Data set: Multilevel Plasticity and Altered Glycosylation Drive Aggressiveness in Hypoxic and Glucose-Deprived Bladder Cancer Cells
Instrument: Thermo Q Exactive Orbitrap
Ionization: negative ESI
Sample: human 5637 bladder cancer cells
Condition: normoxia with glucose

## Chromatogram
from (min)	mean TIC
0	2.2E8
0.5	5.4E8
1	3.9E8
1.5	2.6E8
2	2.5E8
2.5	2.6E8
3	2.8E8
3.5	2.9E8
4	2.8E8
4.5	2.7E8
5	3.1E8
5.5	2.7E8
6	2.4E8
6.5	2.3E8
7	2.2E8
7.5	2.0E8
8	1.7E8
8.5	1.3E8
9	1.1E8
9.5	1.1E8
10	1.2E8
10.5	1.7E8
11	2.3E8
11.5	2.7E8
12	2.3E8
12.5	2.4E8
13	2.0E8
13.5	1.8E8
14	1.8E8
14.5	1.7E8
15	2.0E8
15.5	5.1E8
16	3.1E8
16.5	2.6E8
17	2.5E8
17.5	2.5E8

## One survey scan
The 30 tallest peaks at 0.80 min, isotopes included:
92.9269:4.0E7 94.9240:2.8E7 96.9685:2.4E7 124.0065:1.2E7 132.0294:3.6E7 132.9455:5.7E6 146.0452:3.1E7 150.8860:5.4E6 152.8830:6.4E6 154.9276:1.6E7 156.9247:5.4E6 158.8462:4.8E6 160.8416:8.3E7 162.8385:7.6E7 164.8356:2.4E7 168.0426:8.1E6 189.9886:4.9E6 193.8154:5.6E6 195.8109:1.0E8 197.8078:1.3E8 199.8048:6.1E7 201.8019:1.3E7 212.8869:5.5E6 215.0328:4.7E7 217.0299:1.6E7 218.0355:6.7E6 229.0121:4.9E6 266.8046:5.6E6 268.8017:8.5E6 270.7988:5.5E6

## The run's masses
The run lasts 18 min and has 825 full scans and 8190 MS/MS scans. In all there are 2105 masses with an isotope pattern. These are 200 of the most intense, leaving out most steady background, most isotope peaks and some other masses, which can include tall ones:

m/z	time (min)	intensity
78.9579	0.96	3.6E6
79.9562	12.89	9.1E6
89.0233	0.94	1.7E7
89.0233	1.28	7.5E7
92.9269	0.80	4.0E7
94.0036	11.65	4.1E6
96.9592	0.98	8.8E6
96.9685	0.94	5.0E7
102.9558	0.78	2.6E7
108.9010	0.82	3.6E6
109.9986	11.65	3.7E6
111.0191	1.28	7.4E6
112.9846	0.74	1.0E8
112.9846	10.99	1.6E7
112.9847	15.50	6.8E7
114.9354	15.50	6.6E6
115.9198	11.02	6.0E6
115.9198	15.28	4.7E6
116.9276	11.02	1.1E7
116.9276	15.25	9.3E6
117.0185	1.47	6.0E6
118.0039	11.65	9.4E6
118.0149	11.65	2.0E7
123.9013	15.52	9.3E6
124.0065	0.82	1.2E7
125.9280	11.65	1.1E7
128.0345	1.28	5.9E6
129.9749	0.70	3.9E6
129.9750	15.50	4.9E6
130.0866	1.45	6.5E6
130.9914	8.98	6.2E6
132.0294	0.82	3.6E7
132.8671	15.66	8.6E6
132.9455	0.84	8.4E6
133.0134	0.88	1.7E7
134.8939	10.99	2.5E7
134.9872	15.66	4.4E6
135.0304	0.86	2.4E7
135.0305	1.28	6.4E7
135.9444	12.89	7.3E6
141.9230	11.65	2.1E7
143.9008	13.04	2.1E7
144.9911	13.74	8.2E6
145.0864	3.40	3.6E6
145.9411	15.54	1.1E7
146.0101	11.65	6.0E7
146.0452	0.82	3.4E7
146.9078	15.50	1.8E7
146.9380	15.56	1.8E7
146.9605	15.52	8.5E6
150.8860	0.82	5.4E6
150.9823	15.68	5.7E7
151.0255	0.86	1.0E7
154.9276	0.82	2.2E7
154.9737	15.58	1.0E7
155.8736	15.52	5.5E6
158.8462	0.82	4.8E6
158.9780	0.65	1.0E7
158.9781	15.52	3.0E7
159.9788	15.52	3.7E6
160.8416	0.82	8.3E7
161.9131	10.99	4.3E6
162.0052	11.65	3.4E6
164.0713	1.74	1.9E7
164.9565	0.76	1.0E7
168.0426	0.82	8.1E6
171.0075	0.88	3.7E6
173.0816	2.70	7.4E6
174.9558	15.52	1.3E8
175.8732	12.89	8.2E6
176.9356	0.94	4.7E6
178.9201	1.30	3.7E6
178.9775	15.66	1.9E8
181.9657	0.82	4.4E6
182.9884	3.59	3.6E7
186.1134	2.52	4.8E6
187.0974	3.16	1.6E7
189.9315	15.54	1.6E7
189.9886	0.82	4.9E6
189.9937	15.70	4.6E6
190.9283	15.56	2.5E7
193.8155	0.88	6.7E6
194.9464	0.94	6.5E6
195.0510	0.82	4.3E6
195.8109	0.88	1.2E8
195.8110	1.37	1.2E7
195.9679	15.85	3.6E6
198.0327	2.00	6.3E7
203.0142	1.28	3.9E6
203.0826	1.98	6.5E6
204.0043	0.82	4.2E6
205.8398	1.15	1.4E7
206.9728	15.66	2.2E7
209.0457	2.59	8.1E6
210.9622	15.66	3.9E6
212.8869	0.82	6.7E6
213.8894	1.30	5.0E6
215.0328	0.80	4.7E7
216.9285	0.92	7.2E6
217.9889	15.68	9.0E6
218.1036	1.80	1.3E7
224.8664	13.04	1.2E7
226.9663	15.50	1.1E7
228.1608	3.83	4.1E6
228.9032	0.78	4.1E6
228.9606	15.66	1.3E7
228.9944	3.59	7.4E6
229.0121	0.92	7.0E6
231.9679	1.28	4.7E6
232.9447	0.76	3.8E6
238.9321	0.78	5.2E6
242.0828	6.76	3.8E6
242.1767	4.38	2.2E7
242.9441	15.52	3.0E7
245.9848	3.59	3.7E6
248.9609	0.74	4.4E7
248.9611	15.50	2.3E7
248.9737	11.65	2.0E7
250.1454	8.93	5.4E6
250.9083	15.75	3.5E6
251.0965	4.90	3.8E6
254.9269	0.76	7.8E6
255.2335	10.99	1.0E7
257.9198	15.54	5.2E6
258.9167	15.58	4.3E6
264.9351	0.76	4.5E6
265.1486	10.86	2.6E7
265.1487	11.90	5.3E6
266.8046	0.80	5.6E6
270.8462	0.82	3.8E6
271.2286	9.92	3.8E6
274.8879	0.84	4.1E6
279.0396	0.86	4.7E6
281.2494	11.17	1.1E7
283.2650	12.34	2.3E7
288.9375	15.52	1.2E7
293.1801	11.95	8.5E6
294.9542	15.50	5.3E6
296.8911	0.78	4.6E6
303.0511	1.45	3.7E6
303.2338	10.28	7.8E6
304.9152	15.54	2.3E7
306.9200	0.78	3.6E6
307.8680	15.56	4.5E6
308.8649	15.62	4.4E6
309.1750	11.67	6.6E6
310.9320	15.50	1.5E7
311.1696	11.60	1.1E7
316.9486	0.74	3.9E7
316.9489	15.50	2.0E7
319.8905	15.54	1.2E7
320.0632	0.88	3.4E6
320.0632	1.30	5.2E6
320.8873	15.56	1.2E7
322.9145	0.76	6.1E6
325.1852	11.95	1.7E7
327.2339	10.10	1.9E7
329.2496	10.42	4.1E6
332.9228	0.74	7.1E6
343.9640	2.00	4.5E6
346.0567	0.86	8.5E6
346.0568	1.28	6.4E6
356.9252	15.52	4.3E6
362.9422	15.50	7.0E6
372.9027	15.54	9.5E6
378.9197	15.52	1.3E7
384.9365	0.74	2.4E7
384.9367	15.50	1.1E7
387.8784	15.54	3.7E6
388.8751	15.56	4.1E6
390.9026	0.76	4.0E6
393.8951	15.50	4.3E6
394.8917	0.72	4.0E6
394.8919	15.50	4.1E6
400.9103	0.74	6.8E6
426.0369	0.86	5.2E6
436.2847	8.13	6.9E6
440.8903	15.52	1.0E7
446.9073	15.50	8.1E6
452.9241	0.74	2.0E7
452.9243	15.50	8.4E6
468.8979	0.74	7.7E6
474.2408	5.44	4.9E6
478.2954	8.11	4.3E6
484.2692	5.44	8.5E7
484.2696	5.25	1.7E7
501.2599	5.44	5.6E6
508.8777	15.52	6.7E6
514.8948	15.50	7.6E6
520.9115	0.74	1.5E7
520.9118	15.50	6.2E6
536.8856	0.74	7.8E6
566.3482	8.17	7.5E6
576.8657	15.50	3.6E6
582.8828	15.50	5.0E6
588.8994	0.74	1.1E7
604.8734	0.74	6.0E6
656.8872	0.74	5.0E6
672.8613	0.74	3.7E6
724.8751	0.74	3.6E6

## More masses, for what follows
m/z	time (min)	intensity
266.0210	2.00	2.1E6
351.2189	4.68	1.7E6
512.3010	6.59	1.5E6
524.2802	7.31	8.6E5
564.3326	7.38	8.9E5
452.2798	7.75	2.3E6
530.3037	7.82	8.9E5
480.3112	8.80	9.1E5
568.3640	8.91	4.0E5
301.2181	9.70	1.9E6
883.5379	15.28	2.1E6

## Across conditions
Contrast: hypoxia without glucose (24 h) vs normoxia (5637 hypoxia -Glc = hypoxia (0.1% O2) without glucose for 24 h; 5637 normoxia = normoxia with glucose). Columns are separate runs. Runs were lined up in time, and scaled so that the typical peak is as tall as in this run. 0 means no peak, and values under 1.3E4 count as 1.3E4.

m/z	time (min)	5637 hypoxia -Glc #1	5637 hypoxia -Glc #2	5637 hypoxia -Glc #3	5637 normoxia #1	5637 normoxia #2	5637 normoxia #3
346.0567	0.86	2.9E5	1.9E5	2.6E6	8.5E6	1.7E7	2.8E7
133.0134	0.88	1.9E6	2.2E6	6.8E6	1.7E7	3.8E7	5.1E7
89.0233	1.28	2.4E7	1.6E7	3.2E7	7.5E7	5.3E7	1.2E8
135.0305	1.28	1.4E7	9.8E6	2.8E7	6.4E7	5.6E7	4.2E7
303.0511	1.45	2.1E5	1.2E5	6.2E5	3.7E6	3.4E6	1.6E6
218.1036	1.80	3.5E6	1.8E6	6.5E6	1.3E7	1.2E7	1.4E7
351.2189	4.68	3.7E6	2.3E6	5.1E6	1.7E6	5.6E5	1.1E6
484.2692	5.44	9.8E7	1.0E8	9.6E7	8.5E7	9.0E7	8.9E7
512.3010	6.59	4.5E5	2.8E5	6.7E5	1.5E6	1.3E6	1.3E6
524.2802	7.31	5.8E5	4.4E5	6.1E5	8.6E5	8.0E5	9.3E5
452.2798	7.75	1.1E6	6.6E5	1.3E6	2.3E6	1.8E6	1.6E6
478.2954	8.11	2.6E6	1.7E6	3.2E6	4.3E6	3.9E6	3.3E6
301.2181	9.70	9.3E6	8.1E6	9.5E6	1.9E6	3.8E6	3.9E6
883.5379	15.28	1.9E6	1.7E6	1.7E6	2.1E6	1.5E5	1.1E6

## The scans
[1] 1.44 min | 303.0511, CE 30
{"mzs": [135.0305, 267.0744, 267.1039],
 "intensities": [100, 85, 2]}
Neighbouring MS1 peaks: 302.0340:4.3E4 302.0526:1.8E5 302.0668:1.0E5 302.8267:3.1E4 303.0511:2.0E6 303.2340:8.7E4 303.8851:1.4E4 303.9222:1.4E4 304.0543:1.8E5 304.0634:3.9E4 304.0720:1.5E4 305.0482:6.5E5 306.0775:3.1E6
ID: [M+Cl]- of C10H12N4O5; best candidate, uncertain: Inosine, O=c1nc[nH]c2c1ncn2C1OC(CO)C(O)C1O.
Chance of each structure for C10H12N4O5 [M+Cl]-: 0.59 Inosine, O=c1nc[nH]c2c1ncn2C1OC(CO)C(O)C1O; 0.41 something else
Peak formulas, by exact mass: 135.0305 C4H7O5- (C6H5ClN4 lost); 267.0744 C10H11N4O5- (HCl lost)

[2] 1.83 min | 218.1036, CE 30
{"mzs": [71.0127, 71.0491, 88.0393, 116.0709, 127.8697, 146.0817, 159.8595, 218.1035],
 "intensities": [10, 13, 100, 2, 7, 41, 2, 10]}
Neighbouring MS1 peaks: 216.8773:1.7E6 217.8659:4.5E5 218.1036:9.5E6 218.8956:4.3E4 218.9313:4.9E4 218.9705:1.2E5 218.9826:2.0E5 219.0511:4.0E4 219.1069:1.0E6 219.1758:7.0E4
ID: pantothenic acid, CC(C)(CO)C(O)C(=O)NCCC(=O)O; C9H17NO5, [M-H]-. No standard was run.

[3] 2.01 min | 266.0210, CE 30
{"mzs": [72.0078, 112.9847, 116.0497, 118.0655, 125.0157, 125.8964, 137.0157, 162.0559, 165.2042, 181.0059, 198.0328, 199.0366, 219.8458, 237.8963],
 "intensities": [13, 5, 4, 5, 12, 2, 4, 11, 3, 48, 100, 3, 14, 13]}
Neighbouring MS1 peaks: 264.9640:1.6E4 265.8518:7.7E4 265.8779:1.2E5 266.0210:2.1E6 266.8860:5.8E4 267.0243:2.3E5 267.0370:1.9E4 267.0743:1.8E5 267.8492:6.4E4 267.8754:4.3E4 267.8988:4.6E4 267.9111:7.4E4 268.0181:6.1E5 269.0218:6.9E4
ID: [M-H+HCOONa]- of C9H10ClNO2; best candidate, uncertain: 2-Chloro-phenylalanine, NC(Cc1ccccc1Cl)C(=O)O. This ion alone may not settle the call.
Peak formulas, by exact mass: 162.0559 C9H8NO2- (CH2ClNaO2 lost); 181.0059 C9H6ClO2- (CH4NNaO2 lost); 198.0328 C9H9ClNO2- (CHNaO2 lost)

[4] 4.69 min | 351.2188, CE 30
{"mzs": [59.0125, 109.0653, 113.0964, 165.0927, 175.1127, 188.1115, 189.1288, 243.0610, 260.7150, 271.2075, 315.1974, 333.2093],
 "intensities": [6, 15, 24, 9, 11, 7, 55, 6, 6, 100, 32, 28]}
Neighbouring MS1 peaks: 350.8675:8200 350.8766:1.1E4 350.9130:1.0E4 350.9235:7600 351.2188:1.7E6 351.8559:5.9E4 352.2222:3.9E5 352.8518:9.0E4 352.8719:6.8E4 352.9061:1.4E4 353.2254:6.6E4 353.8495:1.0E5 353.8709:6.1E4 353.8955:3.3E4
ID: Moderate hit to Prostaglandin E2, CCCCCC(O)C=CC1C(O)CC(=O)C1CC=CCCCC(=O)O; C20H32O5 as [M-H]-. The formula is firmer than the structure. Alternative with the same formula: prostaglandin h2 (CCCCCC(O)C=CC1C2CC(OO2)C1CC=CCCCC(=O)O). Belongs to Lipids and lipid-like molecules / Fatty Acyls.
Peak formulas, by exact mass: 175.1127 C12H15O- (C8H16O4 lost); 189.1288 C13H17O- (C7H14O4 lost); 271.2075 C19H27O- (CH4O4 lost); 315.1974 C20H27O3- (2 H2O lost); 333.2093 C20H29O4- (H2O lost)

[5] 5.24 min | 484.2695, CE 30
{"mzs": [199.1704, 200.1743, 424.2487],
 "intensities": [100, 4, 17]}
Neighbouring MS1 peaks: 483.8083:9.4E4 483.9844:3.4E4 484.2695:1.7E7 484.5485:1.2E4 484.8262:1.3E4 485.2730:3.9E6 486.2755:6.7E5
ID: Fragments are those of a lysophosphatidylcholine. Mass fits LPC 12:0, C20H42NO7P, as [M+HCOO]-.
Peak formulas, by exact mass: 199.1704 C12H23O2-; 424.2487 C19H39NO7P- (C2H4O2 lost)

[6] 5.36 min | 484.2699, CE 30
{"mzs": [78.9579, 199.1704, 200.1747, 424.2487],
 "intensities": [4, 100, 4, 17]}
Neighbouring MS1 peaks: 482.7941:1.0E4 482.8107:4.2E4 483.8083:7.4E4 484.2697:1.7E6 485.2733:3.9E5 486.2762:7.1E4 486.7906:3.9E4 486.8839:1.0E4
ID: Lipid: LPC 12:0 (C20H42NO7P, [M+HCOO]-). The spectrum gives chain length, not branching or attachment site.
Peak formulas, by exact mass: 199.1704 C12H23O2-; 424.2487 C19H39NO7P- (C2H4O2 lost)

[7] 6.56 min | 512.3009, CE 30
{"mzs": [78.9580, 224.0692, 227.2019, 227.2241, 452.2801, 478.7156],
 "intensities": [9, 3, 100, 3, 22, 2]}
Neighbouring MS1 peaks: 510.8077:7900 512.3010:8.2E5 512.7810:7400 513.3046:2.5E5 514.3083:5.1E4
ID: Lipid: LPC 14:0 (C22H46NO7P, [M+HCOO]-). Branching and the place of the chain on the backbone are not determined.
Peak formulas, by exact mass: 227.2019 C14H27O2-; 452.2801 C21H43NO7P- (C2H4O2 lost)

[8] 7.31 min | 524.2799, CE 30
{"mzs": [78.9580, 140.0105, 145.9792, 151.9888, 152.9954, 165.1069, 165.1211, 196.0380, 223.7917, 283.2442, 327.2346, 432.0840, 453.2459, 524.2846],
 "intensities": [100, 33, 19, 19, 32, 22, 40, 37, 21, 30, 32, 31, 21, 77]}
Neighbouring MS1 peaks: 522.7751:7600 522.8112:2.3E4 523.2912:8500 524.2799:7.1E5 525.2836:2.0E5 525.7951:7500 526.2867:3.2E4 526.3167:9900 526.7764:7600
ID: Fragments are those of a lysophosphatidylethanolamine. Mass fits LPE 22:6, C27H44NO7P, as [M-H]-.
Peak formulas, by exact mass: 196.0380 C5H11NO5P-; 283.2442 C21H31-; 327.2346 C22H31O2- (C5H12NO5P lost); 453.2459 C27H36NO3P-•; 524.2846 C27H43NO7P- (precursor)

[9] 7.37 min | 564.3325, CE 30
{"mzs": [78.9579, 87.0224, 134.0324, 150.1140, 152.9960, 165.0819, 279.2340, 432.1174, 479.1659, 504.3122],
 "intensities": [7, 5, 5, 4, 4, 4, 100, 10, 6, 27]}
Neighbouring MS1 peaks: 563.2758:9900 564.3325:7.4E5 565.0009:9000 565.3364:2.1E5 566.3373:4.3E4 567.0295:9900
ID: Level 3: LPC 18:2 | C26H50NO7P | [M+HCOO]-. Double-bond position and branching are not determined.
Peak formulas, by exact mass: 152.9960 C3H6O5P-; 279.2340 C18H31O2-; 504.3122 C25H47NO7P- (C2H4O2 lost)

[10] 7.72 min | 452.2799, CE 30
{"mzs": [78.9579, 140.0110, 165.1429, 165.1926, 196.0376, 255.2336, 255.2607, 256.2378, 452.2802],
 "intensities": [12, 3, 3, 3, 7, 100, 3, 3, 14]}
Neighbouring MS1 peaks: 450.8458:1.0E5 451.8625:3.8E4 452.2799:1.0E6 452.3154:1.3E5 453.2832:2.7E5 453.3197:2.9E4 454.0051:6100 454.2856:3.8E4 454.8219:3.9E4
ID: Lipid: LPE 16:0 (C21H44NO7P, [M-H]-). Branching and the place of the chain on the backbone are not determined.
Peak formulas, by exact mass: 255.2336 C16H31O2- (C5H12NO5P lost); 452.2802 C21H43NO7P- (precursor)

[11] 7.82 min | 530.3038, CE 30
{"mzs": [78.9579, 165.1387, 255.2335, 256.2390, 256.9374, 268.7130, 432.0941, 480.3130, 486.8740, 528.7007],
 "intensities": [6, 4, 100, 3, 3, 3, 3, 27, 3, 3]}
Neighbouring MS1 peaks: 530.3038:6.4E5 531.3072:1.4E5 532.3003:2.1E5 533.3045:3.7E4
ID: Probably LPC 16:0, C24H50NO7P, as [M+Cl]-.
Peak formulas, by exact mass: 255.2335 C16H31O2-

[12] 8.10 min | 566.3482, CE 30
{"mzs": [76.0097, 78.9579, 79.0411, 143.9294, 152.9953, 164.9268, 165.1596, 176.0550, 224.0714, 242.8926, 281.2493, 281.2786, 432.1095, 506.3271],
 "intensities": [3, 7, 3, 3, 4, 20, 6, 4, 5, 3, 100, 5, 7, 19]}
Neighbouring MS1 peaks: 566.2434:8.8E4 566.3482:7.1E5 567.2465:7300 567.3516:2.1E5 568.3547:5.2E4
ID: lysophosphatidylcholine; LPC 18:1; C26H52NO7P; [M+HCOO]-. The chain is known only by its carbons and double bonds.
Peak formulas, by exact mass: 281.2493 C18H33O2-; 506.3271 C25H49NO7P- (C2H4O2 lost)

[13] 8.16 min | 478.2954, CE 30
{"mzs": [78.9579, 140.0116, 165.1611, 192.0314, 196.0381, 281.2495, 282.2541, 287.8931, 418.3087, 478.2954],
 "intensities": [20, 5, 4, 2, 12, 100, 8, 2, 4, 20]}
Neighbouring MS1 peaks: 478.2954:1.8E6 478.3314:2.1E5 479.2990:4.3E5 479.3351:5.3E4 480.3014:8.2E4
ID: Lipid: LPE 18:1 (C23H46NO7P, [M-H]-). The chain is known only by its carbons and double bonds.
Peak formulas, by exact mass: 140.0116 C2H7NO4P-; 196.0381 C5H11NO5P-; 281.2495 C18H33O2- (C5H12NO5P lost); 478.2954 C23H45NO7P- (precursor)

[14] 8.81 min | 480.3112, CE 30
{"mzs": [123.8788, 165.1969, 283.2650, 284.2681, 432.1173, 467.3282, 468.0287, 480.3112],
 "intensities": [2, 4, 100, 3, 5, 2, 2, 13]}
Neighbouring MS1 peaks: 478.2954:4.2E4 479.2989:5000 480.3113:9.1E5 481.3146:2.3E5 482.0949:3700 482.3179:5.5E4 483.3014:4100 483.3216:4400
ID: A weak lead: LPE 18:0, C23H48NO7P, [M-H]-. A better scan would help confirm this.
Peak formulas, by exact mass: 283.2650 C18H35O2- (C5H12NO5P lost); 480.3112 C23H47NO7P- (precursor)

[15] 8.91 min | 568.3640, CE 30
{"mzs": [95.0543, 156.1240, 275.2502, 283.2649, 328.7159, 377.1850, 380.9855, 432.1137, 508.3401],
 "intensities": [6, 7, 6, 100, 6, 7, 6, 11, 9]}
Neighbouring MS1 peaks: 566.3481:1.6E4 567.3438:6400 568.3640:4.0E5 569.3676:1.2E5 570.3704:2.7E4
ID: Level 3: LPC 18:0 | C26H54NO7P | [M+HCOO]-. Branching and the place of the chain on the backbone are not determined.
Peak formulas, by exact mass: 283.2649 C18H35O2-

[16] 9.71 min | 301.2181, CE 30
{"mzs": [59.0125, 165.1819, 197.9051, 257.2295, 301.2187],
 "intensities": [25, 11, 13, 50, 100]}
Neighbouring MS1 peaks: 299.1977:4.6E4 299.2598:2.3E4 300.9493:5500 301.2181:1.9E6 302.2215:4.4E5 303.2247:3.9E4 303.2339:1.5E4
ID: A weak lead: FA 20:5, C20H30O2, [M-H]-.
Peak formulas, by exact mass: 257.2295 C19H29- (CO2 lost); 301.2187 C20H29O2- (precursor)

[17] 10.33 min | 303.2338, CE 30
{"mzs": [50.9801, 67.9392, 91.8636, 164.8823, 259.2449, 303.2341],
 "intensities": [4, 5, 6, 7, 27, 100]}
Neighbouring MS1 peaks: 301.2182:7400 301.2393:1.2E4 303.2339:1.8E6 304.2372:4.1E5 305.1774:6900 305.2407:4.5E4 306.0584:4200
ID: Likely formula C20H32O2 ([M-H]-, ion C20H31O2-). A better scan would help confirm this.
Peak formulas, by exact mass: 259.2449 C19H31- (CO2 lost); 303.2341 C20H31O2- (precursor)

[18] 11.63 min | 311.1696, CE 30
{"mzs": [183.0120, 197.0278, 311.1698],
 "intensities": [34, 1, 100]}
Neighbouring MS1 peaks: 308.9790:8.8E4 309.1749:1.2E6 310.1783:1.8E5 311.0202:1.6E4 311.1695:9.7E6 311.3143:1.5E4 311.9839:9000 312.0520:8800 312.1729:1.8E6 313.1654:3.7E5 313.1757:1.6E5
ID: Likely formula C17H28O3S ([M-H]-, ion C17H27O3S-). Likely class: Benzene and substituted derivatives.
Chance of each structure for C17H28O3S [M-H]-: 0.13 4-undecan-3-ylbenzenesulfonic acid, CCCCCCCCC(CC)c1ccc(S(=O)(=O)O)cc1; 0.11 4-undecan-6-ylbenzenesulfonic acid, CCCCCC(CCCCC)c1ccc(S(=O)(=O)O)cc1; 0.07 C11-LAS, CCCCCCC(CCCC)c1ccc(S(=O)(=O)O)cc1; 0.07 4-undecan-2-ylbenzenesulfonic acid, CCCCCCCCCC(C)c1ccc(S(=O)(=O)O)cc1; 0.62 something else
Peak formulas, by exact mass: 183.0120 C8H7O3S- (C9H20 lost); 311.1698 C17H27O3S- (precursor)

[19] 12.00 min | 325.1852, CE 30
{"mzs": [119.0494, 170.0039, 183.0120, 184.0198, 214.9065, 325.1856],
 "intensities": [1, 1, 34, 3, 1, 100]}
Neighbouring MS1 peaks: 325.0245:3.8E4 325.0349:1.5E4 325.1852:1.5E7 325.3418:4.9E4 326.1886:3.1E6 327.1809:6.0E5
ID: Likely formula C18H30O3S ([M-H]-, ion C18H29O3S-). Likely class: Benzene and substituted derivatives.
Chance of each structure for C18H30O3S [M-H]-: 0.17 4-dodecan-3-ylbenzenesulfonic acid, CCCCCCCCCC(CC)c1ccc(S(=O)(=O)O)cc1; 0.12 4-dodecan-6-ylbenzenesulfonic acid, CCCCCCC(CCCCC)c1ccc(S(=O)(=O)O)cc1; 0.06 4-dodecan-2-ylbenzenesulfonic acid, CCCCCCCCCCC(C)c1ccc(S(=O)(=O)O)cc1; 0.05 Dodecylbenzenesulfonic acid, CCCCCCCCCCCCc1ccc(S(=O)(=O)O)cc1; 0.60 something else
Peak formulas, by exact mass: 183.0120 C8H7O3S- (C10H22 lost); 325.1856 C18H29O3S- (precursor)

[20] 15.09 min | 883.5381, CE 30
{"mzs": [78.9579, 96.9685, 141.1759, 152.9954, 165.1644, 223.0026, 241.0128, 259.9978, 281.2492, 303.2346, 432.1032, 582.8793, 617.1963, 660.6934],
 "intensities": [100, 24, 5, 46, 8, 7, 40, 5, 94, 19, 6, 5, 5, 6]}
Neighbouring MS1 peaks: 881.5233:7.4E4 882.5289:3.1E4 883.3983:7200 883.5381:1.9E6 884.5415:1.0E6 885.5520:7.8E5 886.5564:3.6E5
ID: PI 18:1_20:4, C47H81O13P, [M-H]-; phosphatidylinositol by its class-specific fragments. Chain lengths come from the fragments; sn-positions and double-bond positions are open.
Peak formulas, by exact mass: 223.0026 C6H8O7P-; 241.0128 C6H10O8P-; 281.2492 C18H33O2-; 303.2346 C20H31O2-

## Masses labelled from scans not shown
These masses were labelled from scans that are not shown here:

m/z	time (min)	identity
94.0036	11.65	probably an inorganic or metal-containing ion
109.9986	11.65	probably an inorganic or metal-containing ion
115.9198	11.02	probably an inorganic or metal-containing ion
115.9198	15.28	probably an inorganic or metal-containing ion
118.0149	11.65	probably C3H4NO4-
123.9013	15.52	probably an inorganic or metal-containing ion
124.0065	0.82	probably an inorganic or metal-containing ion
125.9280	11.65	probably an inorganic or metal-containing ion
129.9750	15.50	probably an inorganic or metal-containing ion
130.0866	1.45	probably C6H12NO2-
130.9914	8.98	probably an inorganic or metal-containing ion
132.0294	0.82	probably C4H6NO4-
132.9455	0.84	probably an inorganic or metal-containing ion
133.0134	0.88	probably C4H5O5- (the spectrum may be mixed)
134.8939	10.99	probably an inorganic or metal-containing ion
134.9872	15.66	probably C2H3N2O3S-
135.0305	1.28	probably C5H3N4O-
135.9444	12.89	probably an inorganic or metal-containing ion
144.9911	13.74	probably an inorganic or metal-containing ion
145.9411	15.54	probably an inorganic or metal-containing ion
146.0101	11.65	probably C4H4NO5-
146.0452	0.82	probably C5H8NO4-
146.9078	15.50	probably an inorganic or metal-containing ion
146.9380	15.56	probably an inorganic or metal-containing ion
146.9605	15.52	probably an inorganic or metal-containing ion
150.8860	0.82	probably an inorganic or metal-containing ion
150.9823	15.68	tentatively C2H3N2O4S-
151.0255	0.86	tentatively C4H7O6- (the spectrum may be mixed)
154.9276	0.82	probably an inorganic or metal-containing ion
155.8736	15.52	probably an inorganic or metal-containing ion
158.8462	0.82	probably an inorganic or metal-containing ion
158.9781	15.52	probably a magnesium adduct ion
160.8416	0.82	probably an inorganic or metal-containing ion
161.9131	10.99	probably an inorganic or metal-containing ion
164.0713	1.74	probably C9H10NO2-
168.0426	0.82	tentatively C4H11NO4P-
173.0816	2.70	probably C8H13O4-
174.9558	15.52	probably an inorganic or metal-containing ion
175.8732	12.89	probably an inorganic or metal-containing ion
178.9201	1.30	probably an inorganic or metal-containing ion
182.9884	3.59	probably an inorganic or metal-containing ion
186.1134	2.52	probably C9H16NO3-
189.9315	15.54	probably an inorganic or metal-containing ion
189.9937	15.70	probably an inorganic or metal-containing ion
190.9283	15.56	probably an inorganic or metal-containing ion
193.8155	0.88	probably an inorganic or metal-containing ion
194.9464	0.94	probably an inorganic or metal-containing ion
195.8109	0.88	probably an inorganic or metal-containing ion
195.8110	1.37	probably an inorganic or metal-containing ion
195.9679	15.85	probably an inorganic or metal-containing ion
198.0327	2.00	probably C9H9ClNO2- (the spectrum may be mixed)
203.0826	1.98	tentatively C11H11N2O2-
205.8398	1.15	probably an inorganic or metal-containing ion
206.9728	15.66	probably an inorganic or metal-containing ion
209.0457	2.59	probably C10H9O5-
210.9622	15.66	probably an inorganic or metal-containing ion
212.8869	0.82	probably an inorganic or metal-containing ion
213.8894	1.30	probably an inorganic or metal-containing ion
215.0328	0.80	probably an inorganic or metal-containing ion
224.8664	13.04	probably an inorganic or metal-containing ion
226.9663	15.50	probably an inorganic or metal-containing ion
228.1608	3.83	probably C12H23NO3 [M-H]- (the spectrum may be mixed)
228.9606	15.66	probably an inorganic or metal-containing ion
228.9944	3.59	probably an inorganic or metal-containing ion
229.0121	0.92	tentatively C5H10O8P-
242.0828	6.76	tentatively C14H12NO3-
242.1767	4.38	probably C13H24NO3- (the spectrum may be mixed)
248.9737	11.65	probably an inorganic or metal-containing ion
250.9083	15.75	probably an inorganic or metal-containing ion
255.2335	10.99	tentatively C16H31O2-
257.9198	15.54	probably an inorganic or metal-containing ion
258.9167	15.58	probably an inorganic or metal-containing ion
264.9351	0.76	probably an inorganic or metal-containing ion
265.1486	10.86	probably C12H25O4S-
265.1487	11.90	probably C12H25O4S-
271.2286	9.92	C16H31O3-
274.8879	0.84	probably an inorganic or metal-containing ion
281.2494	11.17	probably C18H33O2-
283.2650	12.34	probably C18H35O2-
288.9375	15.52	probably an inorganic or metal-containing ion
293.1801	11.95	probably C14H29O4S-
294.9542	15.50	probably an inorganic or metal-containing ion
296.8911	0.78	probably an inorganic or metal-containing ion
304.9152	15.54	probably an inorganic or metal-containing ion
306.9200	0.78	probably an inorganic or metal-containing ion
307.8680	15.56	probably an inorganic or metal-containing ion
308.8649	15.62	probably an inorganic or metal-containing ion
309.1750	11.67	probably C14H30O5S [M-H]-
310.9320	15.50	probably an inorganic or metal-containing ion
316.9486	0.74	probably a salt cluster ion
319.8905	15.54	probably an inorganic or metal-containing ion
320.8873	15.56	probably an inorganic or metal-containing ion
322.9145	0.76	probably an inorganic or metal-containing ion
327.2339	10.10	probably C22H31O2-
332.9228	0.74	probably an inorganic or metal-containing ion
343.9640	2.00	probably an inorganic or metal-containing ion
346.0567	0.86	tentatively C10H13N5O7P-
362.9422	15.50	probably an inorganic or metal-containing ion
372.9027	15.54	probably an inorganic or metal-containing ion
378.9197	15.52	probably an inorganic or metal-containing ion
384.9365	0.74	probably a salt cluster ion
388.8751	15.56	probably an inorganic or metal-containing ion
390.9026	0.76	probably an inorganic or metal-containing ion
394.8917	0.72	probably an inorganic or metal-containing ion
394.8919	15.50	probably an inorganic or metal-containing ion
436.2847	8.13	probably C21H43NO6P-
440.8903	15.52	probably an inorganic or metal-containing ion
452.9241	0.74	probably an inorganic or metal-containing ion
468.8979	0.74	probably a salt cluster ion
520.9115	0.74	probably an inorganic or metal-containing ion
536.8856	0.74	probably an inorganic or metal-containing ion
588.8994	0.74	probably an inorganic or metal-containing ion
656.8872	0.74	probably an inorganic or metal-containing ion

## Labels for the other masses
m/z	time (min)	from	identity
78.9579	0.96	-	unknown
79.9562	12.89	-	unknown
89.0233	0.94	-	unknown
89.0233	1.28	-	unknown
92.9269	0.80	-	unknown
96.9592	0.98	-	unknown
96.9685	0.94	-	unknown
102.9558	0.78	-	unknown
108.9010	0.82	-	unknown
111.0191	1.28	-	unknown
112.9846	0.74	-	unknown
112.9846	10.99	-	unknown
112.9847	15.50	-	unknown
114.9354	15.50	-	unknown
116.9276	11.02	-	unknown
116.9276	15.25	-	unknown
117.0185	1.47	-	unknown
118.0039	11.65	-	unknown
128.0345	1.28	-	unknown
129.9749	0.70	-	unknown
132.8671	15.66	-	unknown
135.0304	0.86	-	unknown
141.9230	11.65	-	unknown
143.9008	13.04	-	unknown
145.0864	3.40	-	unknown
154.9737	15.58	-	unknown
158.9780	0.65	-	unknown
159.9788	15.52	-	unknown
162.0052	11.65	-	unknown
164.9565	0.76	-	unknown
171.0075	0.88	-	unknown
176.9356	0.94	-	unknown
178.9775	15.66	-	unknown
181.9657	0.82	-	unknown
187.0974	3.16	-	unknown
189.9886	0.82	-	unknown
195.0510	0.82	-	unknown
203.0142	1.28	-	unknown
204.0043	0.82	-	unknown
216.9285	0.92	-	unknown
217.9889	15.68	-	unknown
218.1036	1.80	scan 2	likely pantothenic acid, C9H17NO5 [M-H]-
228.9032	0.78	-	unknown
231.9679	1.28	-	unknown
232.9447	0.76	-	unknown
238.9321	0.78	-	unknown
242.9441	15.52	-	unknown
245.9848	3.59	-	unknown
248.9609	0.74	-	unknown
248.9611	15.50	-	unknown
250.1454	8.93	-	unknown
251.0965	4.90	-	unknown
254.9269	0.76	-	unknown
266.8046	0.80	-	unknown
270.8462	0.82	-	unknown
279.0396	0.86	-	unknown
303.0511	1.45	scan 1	tentatively Inosine, C10H12N4O5 [M+Cl]-
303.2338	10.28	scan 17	probably C20H32O2 [M-H]-
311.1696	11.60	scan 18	probably C17H28O3S [M-H]-
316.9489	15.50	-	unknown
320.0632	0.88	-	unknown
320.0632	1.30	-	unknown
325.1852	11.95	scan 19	probably C18H30O3S [M-H]-
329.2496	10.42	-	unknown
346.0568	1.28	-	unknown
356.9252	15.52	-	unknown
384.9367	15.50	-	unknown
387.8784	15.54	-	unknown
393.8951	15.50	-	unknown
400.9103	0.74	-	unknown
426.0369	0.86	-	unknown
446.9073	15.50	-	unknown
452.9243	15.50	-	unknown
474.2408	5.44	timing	probably [M+Cl]- of the molecule that gives 484.2692 (LPC 12:0)
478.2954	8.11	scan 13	LPE 18:1, C23H46NO7P [M-H]-
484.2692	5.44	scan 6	LPC 12:0, C20H42NO7P [M+HCOO]-
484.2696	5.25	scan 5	LPC 12:0, C20H42NO7P [M+HCOO]-
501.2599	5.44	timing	probably [M+NO3]- of the molecule that gives 484.2692 (LPC 12:0)
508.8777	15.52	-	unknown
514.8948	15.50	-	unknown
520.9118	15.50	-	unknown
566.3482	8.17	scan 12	LPC 18:1, C26H52NO7P [M+HCOO]-
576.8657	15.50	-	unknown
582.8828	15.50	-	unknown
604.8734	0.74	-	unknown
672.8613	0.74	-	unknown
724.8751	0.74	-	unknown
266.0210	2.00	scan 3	tentatively 2-Chloro-phenylalanine, C9H10ClNO2 [M-H+HCOONa]-, often an added standard
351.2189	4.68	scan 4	tentatively Prostaglandin E2 or an isomer, C20H32O5 [M-H]-
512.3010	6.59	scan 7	LPC 14:0, C22H46NO7P [M+HCOO]-
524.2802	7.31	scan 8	LPE 22:6, C27H44NO7P [M-H]-
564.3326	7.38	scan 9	LPC 18:2, C26H50NO7P [M+HCOO]-
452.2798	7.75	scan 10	LPE 16:0, C21H44NO7P [M-H]-
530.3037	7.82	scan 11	likely LPC 16:0, C24H50NO7P [M+Cl]-
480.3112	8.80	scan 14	tentatively LPE 18:0, C23H48NO7P [M-H]-
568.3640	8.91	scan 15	LPC 18:0, C26H54NO7P [M+HCOO]-
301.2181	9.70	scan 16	tentatively FA 20:5, C20H30O2 [M-H]-
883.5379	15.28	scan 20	PI 18:1_20:4, C47H81O13P [M-H]-

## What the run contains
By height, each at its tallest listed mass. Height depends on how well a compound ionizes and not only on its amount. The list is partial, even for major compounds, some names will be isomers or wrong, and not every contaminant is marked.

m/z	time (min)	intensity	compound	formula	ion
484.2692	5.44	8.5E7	LPC 12:0	C20H42NO7P	[M+HCOO]-
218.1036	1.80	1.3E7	likely pantothenic acid	C9H17NO5	[M-H]-
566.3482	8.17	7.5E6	LPC 18:1	C26H52NO7P	[M+HCOO]-
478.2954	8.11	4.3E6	LPE 18:1	C23H46NO7P	[M-H]-
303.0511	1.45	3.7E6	tentatively Inosine	C10H12N4O5	[M+Cl]-
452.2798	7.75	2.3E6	LPE 16:0	C21H44NO7P	[M-H]-
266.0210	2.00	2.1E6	tentatively 2-Chloro-phenylalanine, often an added standard	C9H10ClNO2	[M-H+HCOONa]-
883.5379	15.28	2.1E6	PI 18:1_20:4	C47H81O13P	[M-H]-
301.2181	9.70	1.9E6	tentatively FA 20:5	C20H30O2	[M-H]-
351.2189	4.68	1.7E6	tentatively Prostaglandin E2 or an isomer	C20H32O5	[M-H]-
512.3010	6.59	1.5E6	LPC 14:0	C22H46NO7P	[M+HCOO]-
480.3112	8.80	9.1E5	tentatively LPE 18:0	C23H48NO7P	[M-H]-
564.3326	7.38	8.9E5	LPC 18:2	C26H50NO7P	[M+HCOO]-
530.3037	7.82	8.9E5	likely LPC 16:0	C24H50NO7P	[M+Cl]-
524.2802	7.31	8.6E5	LPE 22:6	C27H44NO7P	[M-H]-
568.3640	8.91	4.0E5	LPC 18:0	C26H54NO7P	[M+HCOO]-

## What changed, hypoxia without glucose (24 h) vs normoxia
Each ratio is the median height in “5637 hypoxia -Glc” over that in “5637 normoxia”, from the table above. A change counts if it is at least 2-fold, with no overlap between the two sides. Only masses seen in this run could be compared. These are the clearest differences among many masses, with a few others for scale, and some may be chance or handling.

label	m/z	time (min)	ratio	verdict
tentatively Prostaglandin E2 or an isomer, C20H32O5 [M-H]-	351.2189	4.68	3.4	more in 5637 hypoxia -Glc
tentatively FA 20:5, C20H30O2 [M-H]-	301.2181	9.70	2.4	more in 5637 hypoxia -Glc
PI 18:1_20:4, C47H81O13P [M-H]-	883.5379	15.28	1.55	not clearly different
LPC 12:0, C20H42NO7P [M+HCOO]-	484.2692	5.44	1.1	not clearly different
LPE 22:6, C27H44NO7P [M-H]-	524.2802	7.31	0.674	not clearly different
LPE 18:1, C23H46NO7P [M-H]-	478.2954	8.11	0.667	not clearly different
LPE 16:0, C21H44NO7P [M-H]-	452.2798	7.75	0.61	not clearly different
LPC 14:0, C22H46NO7P [M+HCOO]-	512.3010	6.59	0.35	less in 5637 hypoxia -Glc
unknown	89.0233	1.28	0.32	less in 5637 hypoxia -Glc
likely pantothenic acid, C9H17NO5 [M-H]-	218.1036	1.80	0.27	less in 5637 hypoxia -Glc
probably C5H3N4O-	135.0305	1.28	0.25	less in 5637 hypoxia -Glc
tentatively Inosine, C10H12N4O5 [M+Cl]-	303.0511	1.45	0.062	less in 5637 hypoxia -Glc
probably C4H5O5- (the spectrum may be mixed)	133.0134	0.88	0.058	less in 5637 hypoxia -Glc
tentatively C10H13N5O7P-	346.0567	0.86	0.017	less in 5637 hypoxia -Glc